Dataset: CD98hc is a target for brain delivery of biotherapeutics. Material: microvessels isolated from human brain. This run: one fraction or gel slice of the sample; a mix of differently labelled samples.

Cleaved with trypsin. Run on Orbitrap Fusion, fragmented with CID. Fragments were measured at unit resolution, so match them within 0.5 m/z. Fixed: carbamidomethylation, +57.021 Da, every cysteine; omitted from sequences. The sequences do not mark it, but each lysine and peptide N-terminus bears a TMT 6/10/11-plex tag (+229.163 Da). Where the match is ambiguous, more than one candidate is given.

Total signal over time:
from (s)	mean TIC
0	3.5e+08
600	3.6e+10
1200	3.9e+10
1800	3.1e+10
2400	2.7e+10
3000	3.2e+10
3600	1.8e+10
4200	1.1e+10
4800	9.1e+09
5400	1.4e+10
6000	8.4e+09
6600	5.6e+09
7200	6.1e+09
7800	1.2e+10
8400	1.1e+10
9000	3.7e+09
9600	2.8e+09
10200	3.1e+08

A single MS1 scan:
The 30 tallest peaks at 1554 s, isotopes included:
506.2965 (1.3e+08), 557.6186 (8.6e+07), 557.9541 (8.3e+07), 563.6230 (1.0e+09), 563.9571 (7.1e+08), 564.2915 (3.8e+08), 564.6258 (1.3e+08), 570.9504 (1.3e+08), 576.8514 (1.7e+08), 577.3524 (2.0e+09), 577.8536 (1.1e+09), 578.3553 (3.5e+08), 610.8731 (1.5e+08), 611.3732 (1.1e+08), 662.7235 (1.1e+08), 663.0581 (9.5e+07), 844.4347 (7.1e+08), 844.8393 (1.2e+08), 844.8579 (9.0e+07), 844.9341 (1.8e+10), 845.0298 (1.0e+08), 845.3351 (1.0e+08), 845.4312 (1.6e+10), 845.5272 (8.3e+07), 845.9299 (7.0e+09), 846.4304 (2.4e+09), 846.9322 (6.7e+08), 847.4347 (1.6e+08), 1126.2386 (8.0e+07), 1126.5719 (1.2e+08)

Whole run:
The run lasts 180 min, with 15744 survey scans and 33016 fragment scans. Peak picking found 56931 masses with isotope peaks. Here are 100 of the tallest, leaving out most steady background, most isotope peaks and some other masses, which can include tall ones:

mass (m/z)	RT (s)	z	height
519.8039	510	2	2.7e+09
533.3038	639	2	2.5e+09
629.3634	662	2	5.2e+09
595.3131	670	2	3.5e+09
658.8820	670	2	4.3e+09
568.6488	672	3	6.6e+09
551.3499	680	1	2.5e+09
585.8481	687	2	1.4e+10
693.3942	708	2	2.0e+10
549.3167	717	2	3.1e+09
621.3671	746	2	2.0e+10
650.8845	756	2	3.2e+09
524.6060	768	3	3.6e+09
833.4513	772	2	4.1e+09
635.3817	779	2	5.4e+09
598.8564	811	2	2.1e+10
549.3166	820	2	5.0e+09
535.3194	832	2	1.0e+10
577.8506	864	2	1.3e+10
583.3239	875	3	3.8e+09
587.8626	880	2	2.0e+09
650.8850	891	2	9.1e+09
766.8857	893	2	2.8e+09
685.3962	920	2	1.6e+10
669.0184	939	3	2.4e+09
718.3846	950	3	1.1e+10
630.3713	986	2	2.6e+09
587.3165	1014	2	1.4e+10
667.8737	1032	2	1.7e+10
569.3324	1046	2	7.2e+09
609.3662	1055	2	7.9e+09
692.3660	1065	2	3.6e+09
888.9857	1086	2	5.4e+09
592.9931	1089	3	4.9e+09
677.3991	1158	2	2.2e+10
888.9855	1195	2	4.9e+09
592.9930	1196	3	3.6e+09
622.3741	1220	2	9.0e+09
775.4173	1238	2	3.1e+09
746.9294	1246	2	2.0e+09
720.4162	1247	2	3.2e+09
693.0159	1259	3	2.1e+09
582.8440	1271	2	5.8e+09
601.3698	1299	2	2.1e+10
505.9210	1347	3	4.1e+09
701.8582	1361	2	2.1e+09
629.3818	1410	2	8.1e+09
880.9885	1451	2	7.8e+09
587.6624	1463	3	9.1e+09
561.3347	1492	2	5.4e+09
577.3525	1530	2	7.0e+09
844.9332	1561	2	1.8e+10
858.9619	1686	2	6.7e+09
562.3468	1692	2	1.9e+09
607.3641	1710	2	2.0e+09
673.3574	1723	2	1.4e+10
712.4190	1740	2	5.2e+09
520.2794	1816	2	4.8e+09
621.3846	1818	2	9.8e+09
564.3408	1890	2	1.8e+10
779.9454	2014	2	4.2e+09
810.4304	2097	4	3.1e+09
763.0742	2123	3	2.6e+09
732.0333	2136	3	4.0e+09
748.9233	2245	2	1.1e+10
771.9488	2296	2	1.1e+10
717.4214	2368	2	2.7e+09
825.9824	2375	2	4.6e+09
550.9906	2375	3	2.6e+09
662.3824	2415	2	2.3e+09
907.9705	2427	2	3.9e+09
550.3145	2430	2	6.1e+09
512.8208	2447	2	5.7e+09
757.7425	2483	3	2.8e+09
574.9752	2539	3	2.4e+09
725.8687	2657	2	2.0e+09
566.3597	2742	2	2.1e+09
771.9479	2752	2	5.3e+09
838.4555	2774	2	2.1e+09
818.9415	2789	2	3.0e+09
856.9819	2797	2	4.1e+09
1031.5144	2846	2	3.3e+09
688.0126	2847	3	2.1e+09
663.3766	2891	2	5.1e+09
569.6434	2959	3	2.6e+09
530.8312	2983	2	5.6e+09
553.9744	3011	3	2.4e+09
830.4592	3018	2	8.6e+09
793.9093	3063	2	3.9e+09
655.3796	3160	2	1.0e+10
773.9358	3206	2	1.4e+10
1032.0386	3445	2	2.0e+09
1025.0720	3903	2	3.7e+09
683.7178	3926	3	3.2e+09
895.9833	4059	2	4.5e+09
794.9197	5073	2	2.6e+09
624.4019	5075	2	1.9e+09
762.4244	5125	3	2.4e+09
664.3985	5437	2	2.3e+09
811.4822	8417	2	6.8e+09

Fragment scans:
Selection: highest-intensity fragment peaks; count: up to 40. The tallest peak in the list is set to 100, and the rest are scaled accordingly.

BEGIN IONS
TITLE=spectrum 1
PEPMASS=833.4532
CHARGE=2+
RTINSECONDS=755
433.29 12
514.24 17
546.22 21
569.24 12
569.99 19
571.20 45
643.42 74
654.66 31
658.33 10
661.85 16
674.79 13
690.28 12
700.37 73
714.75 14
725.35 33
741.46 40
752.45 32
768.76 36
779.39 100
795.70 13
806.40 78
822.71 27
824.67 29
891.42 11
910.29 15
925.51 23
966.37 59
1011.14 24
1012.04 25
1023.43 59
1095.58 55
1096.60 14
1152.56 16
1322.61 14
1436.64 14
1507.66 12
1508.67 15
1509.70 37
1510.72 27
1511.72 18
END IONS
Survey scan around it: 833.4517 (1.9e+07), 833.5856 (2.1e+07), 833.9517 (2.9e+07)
Peak identities: 433.29 [y2 +GK]; 546.22 [y3 +P(ox)]; 643.42 [y4 +P]; 700.37 [y5 +G]; 925.51 [y7 +PQ]; 1095.58 [y9 +P(ox)G]; 1152.56 [y10 +G]; 1322.61 [y12 +P(ox)G]; 661.85 [y12++]; 690.28 [y13++ +G]; 514.24 [b4]; 571.20 [b5 +G]; 741.46 [b7 +P(ox)G]; 966.37 [b9 +PQ]; 1023.43 [b10 +G]; 824.67 [parent-H2O++]; 1096.60 [y9 13C]
Best match: GGP(ox)GGP(ox)GPQGPP(ox)GK
Probability: 70%

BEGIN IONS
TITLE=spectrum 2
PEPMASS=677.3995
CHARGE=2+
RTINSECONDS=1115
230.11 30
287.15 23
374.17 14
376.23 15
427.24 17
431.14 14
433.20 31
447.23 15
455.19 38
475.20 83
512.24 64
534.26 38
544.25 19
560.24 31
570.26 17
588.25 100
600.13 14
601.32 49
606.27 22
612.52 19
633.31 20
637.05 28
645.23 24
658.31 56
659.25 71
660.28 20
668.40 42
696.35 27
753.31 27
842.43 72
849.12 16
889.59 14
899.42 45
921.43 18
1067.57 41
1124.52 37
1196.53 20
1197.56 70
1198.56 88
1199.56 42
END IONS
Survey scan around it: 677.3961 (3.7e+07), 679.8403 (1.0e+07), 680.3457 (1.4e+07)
Peak identities: 376.23 [y1 +K]; 433.20 [y2 +G]; 601.32 [y4 +PA]; 658.31 [y5 +G]; 842.43 [y7 +PS]; 899.42 [y8 +G]; 1067.57 [y10 +PA]; 534.26 [y10++]; 287.15 [b1 +G]; 455.19 [b3 +PA]; 512.24 [b4 +G]; 696.35 [b6 +PS]; 753.31 [b7 +G]; 921.43 [b9 +PA]; 427.24 [a3]; 668.40 [parent-H2O++]
Best match: GPAGPSGPAGK
Probability: 99%

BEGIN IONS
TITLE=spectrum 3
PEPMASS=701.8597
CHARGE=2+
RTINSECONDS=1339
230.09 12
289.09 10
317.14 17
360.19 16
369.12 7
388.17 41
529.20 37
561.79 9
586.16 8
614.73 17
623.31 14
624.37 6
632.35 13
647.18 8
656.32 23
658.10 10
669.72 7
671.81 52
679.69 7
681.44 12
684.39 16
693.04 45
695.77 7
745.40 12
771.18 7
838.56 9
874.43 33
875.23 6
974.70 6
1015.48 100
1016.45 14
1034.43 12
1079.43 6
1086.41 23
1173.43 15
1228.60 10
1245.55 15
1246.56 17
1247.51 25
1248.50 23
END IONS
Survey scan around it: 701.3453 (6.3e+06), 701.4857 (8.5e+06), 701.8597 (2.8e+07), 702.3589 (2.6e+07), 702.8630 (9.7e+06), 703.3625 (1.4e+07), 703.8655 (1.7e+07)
Peak identities: 369.12 [y3 +HGR]; 529.20 [y4 +C]; 658.10 [y5 +E]; 771.18 [y6 +I]; 1015.48 [y8 +PF]; 1086.41 [y9 +A]; 317.14 [b1 +S]; 388.17 [b2 +A]; 632.35 [b4 +PF]; 745.40 [b5 +I]; 874.43 [b6 +E]; 1034.43 [b7 +C]; 586.16 [b8++ +H]; 1228.60 [b9 +G]; 614.73 [b9++]; 289.09 [a1]; 360.19 [a2]; 693.04 [parent-H2O++]; 875.23 [b6 13C]
Best match: SAPFIECHGR
Probability: 98%

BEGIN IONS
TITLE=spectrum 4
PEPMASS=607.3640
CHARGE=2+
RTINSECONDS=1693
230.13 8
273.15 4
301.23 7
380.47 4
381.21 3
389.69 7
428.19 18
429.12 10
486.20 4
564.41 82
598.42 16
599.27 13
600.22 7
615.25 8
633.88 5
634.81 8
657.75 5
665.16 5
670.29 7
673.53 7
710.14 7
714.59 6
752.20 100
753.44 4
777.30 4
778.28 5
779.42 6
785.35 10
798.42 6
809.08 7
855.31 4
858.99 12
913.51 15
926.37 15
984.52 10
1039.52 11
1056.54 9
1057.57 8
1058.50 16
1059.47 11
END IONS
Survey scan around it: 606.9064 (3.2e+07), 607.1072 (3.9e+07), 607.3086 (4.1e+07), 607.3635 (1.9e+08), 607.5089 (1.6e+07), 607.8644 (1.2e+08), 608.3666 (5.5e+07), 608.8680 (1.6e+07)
Peak identities: 615.25 [y6]; 785.35 [y8 +GI]; 913.51 [y9 +Q]; 301.23 [b1 +A]; 429.12 [b2 +Q]; 486.20 [b3 +G]; 599.27 [b4 +I]; 670.29 [b5 +A]; 798.42 [b6 +Q]; 855.31 [b7 +G]; 926.37 [b8 +A]; 1039.52 [b9 +I]; 273.15 [a1]; 598.42 [parent-H2O++]
Best match: AQGIAQGAIR
Probability: 99%

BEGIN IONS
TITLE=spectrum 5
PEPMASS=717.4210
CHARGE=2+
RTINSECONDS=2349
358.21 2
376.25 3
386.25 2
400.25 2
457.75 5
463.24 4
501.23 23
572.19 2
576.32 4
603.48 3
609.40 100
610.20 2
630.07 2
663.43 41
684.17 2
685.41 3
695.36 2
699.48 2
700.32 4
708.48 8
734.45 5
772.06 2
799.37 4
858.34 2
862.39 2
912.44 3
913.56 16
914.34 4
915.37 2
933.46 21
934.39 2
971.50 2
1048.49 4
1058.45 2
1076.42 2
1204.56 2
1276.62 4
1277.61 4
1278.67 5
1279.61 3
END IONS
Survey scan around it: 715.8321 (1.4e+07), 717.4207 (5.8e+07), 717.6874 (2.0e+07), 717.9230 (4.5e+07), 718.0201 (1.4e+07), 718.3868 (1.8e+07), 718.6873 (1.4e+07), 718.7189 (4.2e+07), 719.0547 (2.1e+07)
Peak identities: 376.25 [y1 +K]; 463.24 [y2 +S]; 576.32 [y3 +L]; 734.45 [y5 +GT]; 862.39 [y6 +Q]; 933.46 [y7 +A]; 1048.49 [y8 +D]; 386.25 [b2 +GV]; 501.23 [b3 +D]; 572.19 [b4 +A]; 700.32 [b5 +Q]; 858.34 [b7 +GT]; 971.50 [b8 +L]; 1058.45 [b9 +S]; 708.48 [parent-H2O++]; 934.39 [y7 13C]
Best match: GVDAQGTLSK
Probability: 99%

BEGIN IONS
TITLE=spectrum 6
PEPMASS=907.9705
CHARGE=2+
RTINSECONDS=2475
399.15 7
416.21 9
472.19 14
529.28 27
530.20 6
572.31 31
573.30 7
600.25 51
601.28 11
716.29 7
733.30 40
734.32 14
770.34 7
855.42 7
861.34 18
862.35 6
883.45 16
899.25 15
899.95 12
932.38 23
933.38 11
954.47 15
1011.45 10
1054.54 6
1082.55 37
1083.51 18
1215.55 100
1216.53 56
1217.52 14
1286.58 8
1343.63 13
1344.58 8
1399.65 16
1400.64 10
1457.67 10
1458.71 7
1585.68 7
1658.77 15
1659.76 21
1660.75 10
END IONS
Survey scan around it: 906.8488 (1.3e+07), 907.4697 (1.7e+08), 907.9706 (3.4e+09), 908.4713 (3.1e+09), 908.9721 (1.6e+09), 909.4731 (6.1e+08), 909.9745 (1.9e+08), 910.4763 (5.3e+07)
Peak identities: 416.21 [y4]; 733.30 [y7 +P(ox)GF]; 861.34 [y9 +GA]; 932.38 [y10 +A]; 1215.55 [y13 +P(ox)GI]; 1286.58 [y14 +A]; 1343.63 [y15 +G]; 1457.67 [y16 +N]; 472.19 [b3 +GAN]; 529.28 [b4 +G]; 600.25 [b5 +A]; 770.34 [b7 +P(ox)G]; 883.45 [b8 +I]; 954.47 [b9 +A]; 1011.45 [b10 +G]; 1082.55 [b11 +A]; 1399.65 [b14 +P(ox)GF]; 399.15 [y4-NH3]; 716.29 [y7-NH3]; 572.31 [a5]; 855.42 [a8]; 1054.54 [a11]; 899.95 [parent-NH3++]; 530.20 [b4 13C]; 601.28 [b5 13C]; 734.32 [y7 13C]; 862.35 [y9 13C]; 933.38 [y10 13C]; 1083.51 [b11 13C]; 1216.53 [y13 13C]; 1344.58 [y15 13C]; 1400.64 [b14 13C]; 1458.71 [y16 13C]
Best match: GANGAP(ox)GIAGAP(ox)GFP(ox)GAR
Probability: 75%

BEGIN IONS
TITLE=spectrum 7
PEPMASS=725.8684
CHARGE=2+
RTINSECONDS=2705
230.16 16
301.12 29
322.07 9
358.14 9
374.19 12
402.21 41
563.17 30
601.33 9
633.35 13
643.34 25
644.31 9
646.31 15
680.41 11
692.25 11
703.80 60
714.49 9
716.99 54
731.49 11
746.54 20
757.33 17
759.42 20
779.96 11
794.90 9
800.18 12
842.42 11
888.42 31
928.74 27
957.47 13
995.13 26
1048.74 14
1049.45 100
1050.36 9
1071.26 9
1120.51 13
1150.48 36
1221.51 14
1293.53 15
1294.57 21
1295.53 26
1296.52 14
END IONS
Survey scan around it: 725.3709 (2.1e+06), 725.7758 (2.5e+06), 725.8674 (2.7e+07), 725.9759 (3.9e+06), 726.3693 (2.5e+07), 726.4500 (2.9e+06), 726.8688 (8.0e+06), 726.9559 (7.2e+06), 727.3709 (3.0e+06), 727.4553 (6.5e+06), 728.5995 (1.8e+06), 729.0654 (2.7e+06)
Peak identities: 563.17 [y5]; 692.25 [y6 +E]; 1049.45 [y9 +PFI]; 1150.48 [y10 +T]; 301.12 [b1 +A]; 402.21 [b2 +T]; 646.31 [b4 +PF]; 759.42 [b5 +I]; 888.42 [b6 +E]; 374.19 [a2]; 716.99 [parent-H2O++]; 1050.36 [y9 13C]
Best match: ATPFIECNGGR
Probability: 99%

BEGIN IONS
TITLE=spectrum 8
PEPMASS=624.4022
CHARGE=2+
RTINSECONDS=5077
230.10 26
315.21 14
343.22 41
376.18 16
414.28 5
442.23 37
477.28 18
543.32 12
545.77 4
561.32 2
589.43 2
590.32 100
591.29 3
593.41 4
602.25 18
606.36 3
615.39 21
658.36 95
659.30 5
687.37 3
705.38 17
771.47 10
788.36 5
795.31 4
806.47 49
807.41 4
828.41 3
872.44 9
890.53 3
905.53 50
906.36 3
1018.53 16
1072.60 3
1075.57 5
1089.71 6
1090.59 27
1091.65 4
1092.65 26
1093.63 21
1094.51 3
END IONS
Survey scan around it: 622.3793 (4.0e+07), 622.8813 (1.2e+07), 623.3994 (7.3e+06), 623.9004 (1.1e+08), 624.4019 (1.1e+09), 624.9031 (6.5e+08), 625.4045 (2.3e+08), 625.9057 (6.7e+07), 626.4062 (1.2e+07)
Peak identities: 376.18 [y1 +K]; 477.28 [y2 +T]; 590.32 [y3 +L]; 705.38 [y4 +D]; 806.47 [y5 +T]; 905.53 [y6 +V]; 343.22 [b1 +L]; 442.23 [b2 +V]; 543.32 [b3 +T]; 658.36 [b4 +D]; 771.47 [b5 +L]; 872.44 [b6 +T]; 687.37 [y4-H2O]; 788.36 [y5-H2O]; 315.21 [a1]; 414.28 [a2]; 615.39 [parent-H2O++]; 591.29 [y3 13C]; 659.30 [b4 13C]; 807.41 [y5 13C]; 906.36 [y6 13C]
Best match: LVTDLTK
Probability: 99%

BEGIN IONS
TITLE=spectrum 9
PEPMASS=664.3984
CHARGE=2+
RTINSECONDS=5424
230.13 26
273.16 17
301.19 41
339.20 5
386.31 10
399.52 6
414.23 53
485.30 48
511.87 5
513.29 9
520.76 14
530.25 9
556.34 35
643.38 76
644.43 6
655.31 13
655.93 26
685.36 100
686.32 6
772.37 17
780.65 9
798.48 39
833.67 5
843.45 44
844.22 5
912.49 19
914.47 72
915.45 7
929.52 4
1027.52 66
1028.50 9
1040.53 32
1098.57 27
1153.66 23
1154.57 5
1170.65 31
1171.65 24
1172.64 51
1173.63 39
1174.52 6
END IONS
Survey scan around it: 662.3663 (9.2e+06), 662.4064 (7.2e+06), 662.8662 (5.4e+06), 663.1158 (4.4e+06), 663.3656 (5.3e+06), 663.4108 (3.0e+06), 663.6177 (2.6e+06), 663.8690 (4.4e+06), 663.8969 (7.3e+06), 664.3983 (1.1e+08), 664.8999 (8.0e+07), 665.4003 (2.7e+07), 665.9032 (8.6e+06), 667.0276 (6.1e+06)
Peak identities: 530.25 [y4]; 643.38 [y5 +L]; 772.37 [y6 +E]; 843.45 [y7 +A]; 914.47 [y8 +A]; 1027.52 [y9 +L]; 301.19 [b1 +A]; 414.23 [b2 +L]; 485.30 [b3 +A]; 556.34 [b4 +A]; 685.36 [b5 +E]; 798.48 [b6 +L]; 912.49 [b7 +N]; 1040.53 [b8 +Q]; 1153.66 [b9 +L]; 513.29 [y4-NH3]; 273.16 [a1]; 386.31 [a2]; 655.31 [parent-H2O++]; 644.43 [y5 13C]; 686.32 [b5 13C]; 915.45 [y8 13C]; 1028.50 [y9 13C]; 1154.57 [b9 13C]
Best match: ALAAELNQLR
Probability: 99%

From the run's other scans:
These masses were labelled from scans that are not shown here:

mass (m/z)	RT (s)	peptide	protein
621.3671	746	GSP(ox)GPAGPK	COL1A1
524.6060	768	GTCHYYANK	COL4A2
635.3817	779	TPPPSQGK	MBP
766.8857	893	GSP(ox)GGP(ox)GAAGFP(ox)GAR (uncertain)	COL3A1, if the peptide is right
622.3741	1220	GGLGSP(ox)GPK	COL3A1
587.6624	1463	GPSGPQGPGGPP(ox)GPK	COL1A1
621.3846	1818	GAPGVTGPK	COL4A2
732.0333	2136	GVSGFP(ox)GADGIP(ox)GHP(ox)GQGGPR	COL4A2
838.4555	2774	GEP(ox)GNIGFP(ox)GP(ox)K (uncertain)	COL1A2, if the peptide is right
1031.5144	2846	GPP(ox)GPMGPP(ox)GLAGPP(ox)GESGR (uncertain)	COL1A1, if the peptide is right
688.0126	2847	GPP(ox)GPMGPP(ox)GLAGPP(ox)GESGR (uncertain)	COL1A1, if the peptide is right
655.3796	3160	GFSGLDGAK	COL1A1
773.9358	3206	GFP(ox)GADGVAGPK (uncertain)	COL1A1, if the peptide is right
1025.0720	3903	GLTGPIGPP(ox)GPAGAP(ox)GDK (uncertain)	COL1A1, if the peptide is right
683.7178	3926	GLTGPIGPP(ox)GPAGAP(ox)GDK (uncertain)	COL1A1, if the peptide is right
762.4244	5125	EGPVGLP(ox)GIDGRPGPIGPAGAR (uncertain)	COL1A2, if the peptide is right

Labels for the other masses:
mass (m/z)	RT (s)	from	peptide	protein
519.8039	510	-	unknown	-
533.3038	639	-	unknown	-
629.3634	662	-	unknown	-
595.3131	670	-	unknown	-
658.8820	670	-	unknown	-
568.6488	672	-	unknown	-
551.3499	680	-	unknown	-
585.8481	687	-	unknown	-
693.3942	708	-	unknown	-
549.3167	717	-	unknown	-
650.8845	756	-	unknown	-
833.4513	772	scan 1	GGP(ox)GGP(ox)GPQGPP(ox)GK (uncertain)	COL3A1, if the peptide is right
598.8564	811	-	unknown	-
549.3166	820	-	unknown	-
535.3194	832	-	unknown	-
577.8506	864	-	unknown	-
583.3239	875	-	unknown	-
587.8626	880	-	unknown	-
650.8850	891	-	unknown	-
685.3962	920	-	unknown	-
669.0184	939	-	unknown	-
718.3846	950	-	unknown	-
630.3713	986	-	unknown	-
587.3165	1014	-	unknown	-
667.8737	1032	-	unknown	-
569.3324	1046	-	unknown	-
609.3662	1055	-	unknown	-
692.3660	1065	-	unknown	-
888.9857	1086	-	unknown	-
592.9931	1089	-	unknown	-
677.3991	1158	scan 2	GPAGPSGPAGK	COL1A2
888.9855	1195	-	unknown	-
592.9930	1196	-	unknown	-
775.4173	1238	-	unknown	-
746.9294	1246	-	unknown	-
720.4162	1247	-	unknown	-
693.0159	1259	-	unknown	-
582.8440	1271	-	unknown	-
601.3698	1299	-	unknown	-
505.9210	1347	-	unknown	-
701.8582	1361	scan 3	SAPFIECHGR	COL4A1 (or a close relative)
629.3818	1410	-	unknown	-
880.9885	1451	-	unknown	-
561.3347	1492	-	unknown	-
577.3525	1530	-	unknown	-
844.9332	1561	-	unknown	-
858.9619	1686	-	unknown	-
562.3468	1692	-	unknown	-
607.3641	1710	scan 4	AQGIAQGAIR	LAMB2
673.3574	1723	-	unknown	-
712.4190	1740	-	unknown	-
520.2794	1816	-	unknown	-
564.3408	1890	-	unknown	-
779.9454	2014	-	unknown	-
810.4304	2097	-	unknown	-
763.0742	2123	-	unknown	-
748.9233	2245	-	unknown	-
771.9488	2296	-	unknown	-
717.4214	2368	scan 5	GVDAQGTLSK	MBP
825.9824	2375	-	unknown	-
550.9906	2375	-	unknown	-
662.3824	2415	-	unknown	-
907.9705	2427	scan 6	GANGAP(ox)GIAGAP(ox)GFP(ox)GAR (uncertain)	COL1A1, if the peptide is right
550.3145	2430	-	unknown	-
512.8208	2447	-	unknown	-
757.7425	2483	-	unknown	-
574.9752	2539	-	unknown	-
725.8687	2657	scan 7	ATPFIECNGGR	COL4A2
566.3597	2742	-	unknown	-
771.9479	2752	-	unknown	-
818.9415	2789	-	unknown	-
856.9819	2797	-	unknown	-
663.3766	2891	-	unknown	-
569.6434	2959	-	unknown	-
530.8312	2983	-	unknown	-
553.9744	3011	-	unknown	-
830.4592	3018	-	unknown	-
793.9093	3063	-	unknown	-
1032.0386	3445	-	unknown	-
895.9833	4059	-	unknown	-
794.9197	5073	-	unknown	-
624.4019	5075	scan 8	LVTDLTK	ALB of Bos taurus, a contaminant
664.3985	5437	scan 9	ALAAELNQLR	GFAP
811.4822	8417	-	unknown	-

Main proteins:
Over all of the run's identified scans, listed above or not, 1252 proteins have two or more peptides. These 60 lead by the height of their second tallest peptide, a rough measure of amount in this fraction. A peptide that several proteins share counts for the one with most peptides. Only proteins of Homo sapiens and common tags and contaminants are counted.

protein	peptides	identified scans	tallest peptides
Collagen alpha-1(I) chain (COL1A1, P02452)	31	131	2.0e+10 1.4e+10 1.0e+10
Albumin (ALB, P02769, Bos taurus), a common contaminant	74	235	8.7e+09 5.2e+09 3.9e+09
Collagen alpha-1(III) chain (COL3A1, P02461)	14	33	9.0e+09 4.1e+09 2.8e+09
Collagen alpha-2(IV) chain (COL4A2, P08572)	36	81	9.8e+09 4.0e+09 3.6e+09
Myelin basic protein (MBP, P02686)	6	15	5.4e+09 2.7e+09 7.8e+08
Collagen alpha-2(I) chain (COL1A2, P08123)	26	54	2.2e+10 2.4e+09 2.1e+09
Laminin subunit beta-2 (LAMB2, P55268)	46	92	2.0e+09 1.4e+09 1.2e+09
Actin, cytoplasmic 1 (ACTB, P60709) (or a close relative)	22	133	4.3e+09 1.2e+09 7.1e+08
Fibrillin-1 (FBN1, P35555)	33	57	9.1e+08 8.2e+08 5.0e+08
Fibrinogen alpha chain (FGA, P02671)	15	30	1.3e+09 7.7e+08 6.0e+08
Trypsin (P00761, Sus scrofa), a common contaminant	8	32	9.2e+08 7.6e+08 8.2e+07
Laminin subunit gamma-1 (LAMC1, P11047)	30	57	1.1e+09 7.3e+08 6.2e+08
Fibrinogen gamma chain (FGG, P02679)	22	53	1.1e+09 7.1e+08 6.4e+08
Basement membrane-specific heparan sulfate proteoglycan core protein (HSPG2, P98160)	78	125	9.2e+08 6.8e+08 4.9e+08
Tubulin alpha-1A chain (TUBA1A, Q71U36) (or a close relative)	34	79	5.7e+09 6.7e+08 5.3e+08
Collagen alpha-3(VI) chain (COL6A3, P12111)	46	88	1.5e+09 5.9e+08 5.5e+08
Glial fibrillary acidic protein (GFAP, P14136)	10	16	2.3e+09 5.9e+08 4.5e+08
Vimentin (VIM, P08670)	14	25	1.2e+09 5.7e+08 1.9e+08
Laminin subunit alpha-5 (LAMA5, O15230)	39	67	8.2e+08 5.1e+08 3.9e+08
Myosin-9 (MYH9, P35579)	36	65	7.8e+08 5.1e+08 3.8e+08
Tubulin beta-4B chain (TUBB4B, P68371)	20	50	1.5e+09 4.5e+08 2.6e+08
RNA-binding protein FUS (FUS, P35637)	7	12	8.8e+08 4.5e+08 1.5e+08
Fibronectin (FN1, P02751)	45	69	5.9e+08 4.3e+08 4.3e+08
Fibrinogen beta chain (FGB, P02675)	22	51	5.0e+08 4.3e+08 2.5e+08
2',3'-cyclic-nucleotide 3'-phosphodiesterase (CNP, P09543)	10	13	5.5e+08 4.0e+08 2.9e+08
Metalloproteinase inhibitor 3 (TIMP3, P35625)	11	30	5.7e+08 3.8e+08 7.8e+07
Laminin subunit alpha-2 (LAMA2, P24043)	56	92	6.8e+08 3.5e+08 2.8e+08
Synapsin-1 (SYN1, P17600)	14	37	4.5e+08 3.4e+08 2.1e+08
Nidogen-1 (NID1, P14543)	18	31	4.3e+08 3.4e+08 2.5e+08
ATP synthase F(1) complex subunit beta, mitochondrial (ATP5F1B, P06576)	15	22	3.9e+08 3.4e+08 3.3e+08
Nidogen-2 (NID2, Q14112)	18	29	3.6e+08 3.2e+08 2.0e+08
ATP synthase F(1) complex subunit alpha, mitochondrial (ATP5F1A, P25705)	11	20	6.8e+08 2.9e+08 2.3e+08
Collagen alpha-2(V) chain (COL5A2, P05997)	9	12	3.1e+08 2.9e+08 1.6e+08
Histone H2B type 3-B (H2BC26, Q8N257) (or a close relative)	5	10	8.9e+08 2.9e+08 1.0e+08
LIM and SH3 domain protein 1 (LASP1, Q14847)	6	8	3.1e+08 2.9e+08 3.9e+07
Elongation factor 1-alpha 1 (EEF1A1, P68104) (or a close relative)	10	17	6.0e+08 2.8e+08 2.0e+08
Non-selective voltage-gated ion channel VDAC2 (VDAC2, P45880)	8	12	3.4e+08 2.8e+08 2.1e+07
Endophilin-A1 (SH3GL2, Q99962)	7	12	3.1e+08 2.7e+08 7.8e+07
Gelsolin (GSN, P06396)	16	29	2.8e+08 2.4e+08 1.9e+08
Heterogeneous nuclear ribonucleoproteins A2/B1 (HNRNPA2B1, P22626)	7	13	3.6e+08 2.3e+08 5.8e+07
Neurofilament medium polypeptide (NEFM, P07197)	7	9	2.4e+08 2.3e+08 1.9e+08
Solute carrier family 25 member 3 (SLC25A3, Q00325)	7	9	3.5e+08 2.3e+08 2.0e+08
Agrin (AGRN, O00468)	19	43	3.2e+08 2.2e+08 1.8e+08
Keratin, type I cytoskeletal 9 (KRT9, P35527), a common contaminant	10	16	3.6e+08 2.1e+08 9.0e+07
Spectrin beta chain, non-erythrocytic 1 (SPTBN1, Q01082)	30	45	2.6e+08 2.0e+08 9.6e+07
Albumin (ALB, P02768)	13	26	2.3e+08 2.0e+08 1.8e+08
Spectrin alpha chain, non-erythrocytic 1 (SPTAN1, Q13813)	28	38	2.5e+08 1.9e+08 1.4e+08
Myosin-11 (MYH11, P35749)	19	27	2.5e+08 1.9e+08 1.8e+08
Collagen alpha-1(IV) chain (COL4A1, P02462)	13	25	2.1e+09 1.9e+08 1.7e+08
Dihydropyrimidinase-related protein 2 (DPYSL2, Q16555)	10	25	2.3e+08 1.9e+08 1.2e+08
Keratin, type I cytoskeletal 10 (KRT10, P13645), a common contaminant	9	15	6.0e+08 1.9e+08 7.6e+07
Plectin (PLEC, Q15149)	50	77	2.1e+08 1.8e+08 1.3e+08
Endoplasmin (HSP90B1, P14625)	12	19	3.0e+08 1.8e+08 1.3e+08
Prelamin-A/C (LMNA, P02545)	17	26	1.9e+08 1.7e+08 1.2e+08
Collagen alpha-1(VI) chain (COL6A1, P12109)	13	23	1.6e+09 1.7e+08 1.2e+08
Heat shock cognate 71 kDa protein (HSPA8, P11142)	13	22	3.2e+08 1.7e+08 3.4e+07
Protein disulfide-isomerase A3 (PDIA3, P30101)	11	16	2.5e+08 1.7e+08 1.1e+08
Caveolae-associated protein 2 (CAVIN2, O95810)	6	9	5.4e+08 1.7e+08 5.0e+07
Histone H1.4 (H1-4, P10412)	4	4	2.0e+08 1.7e+08 4.7e+07
Talin-1 (TLN1, Q9Y490)	38	52	2.0e+08 1.6e+08 1.5e+08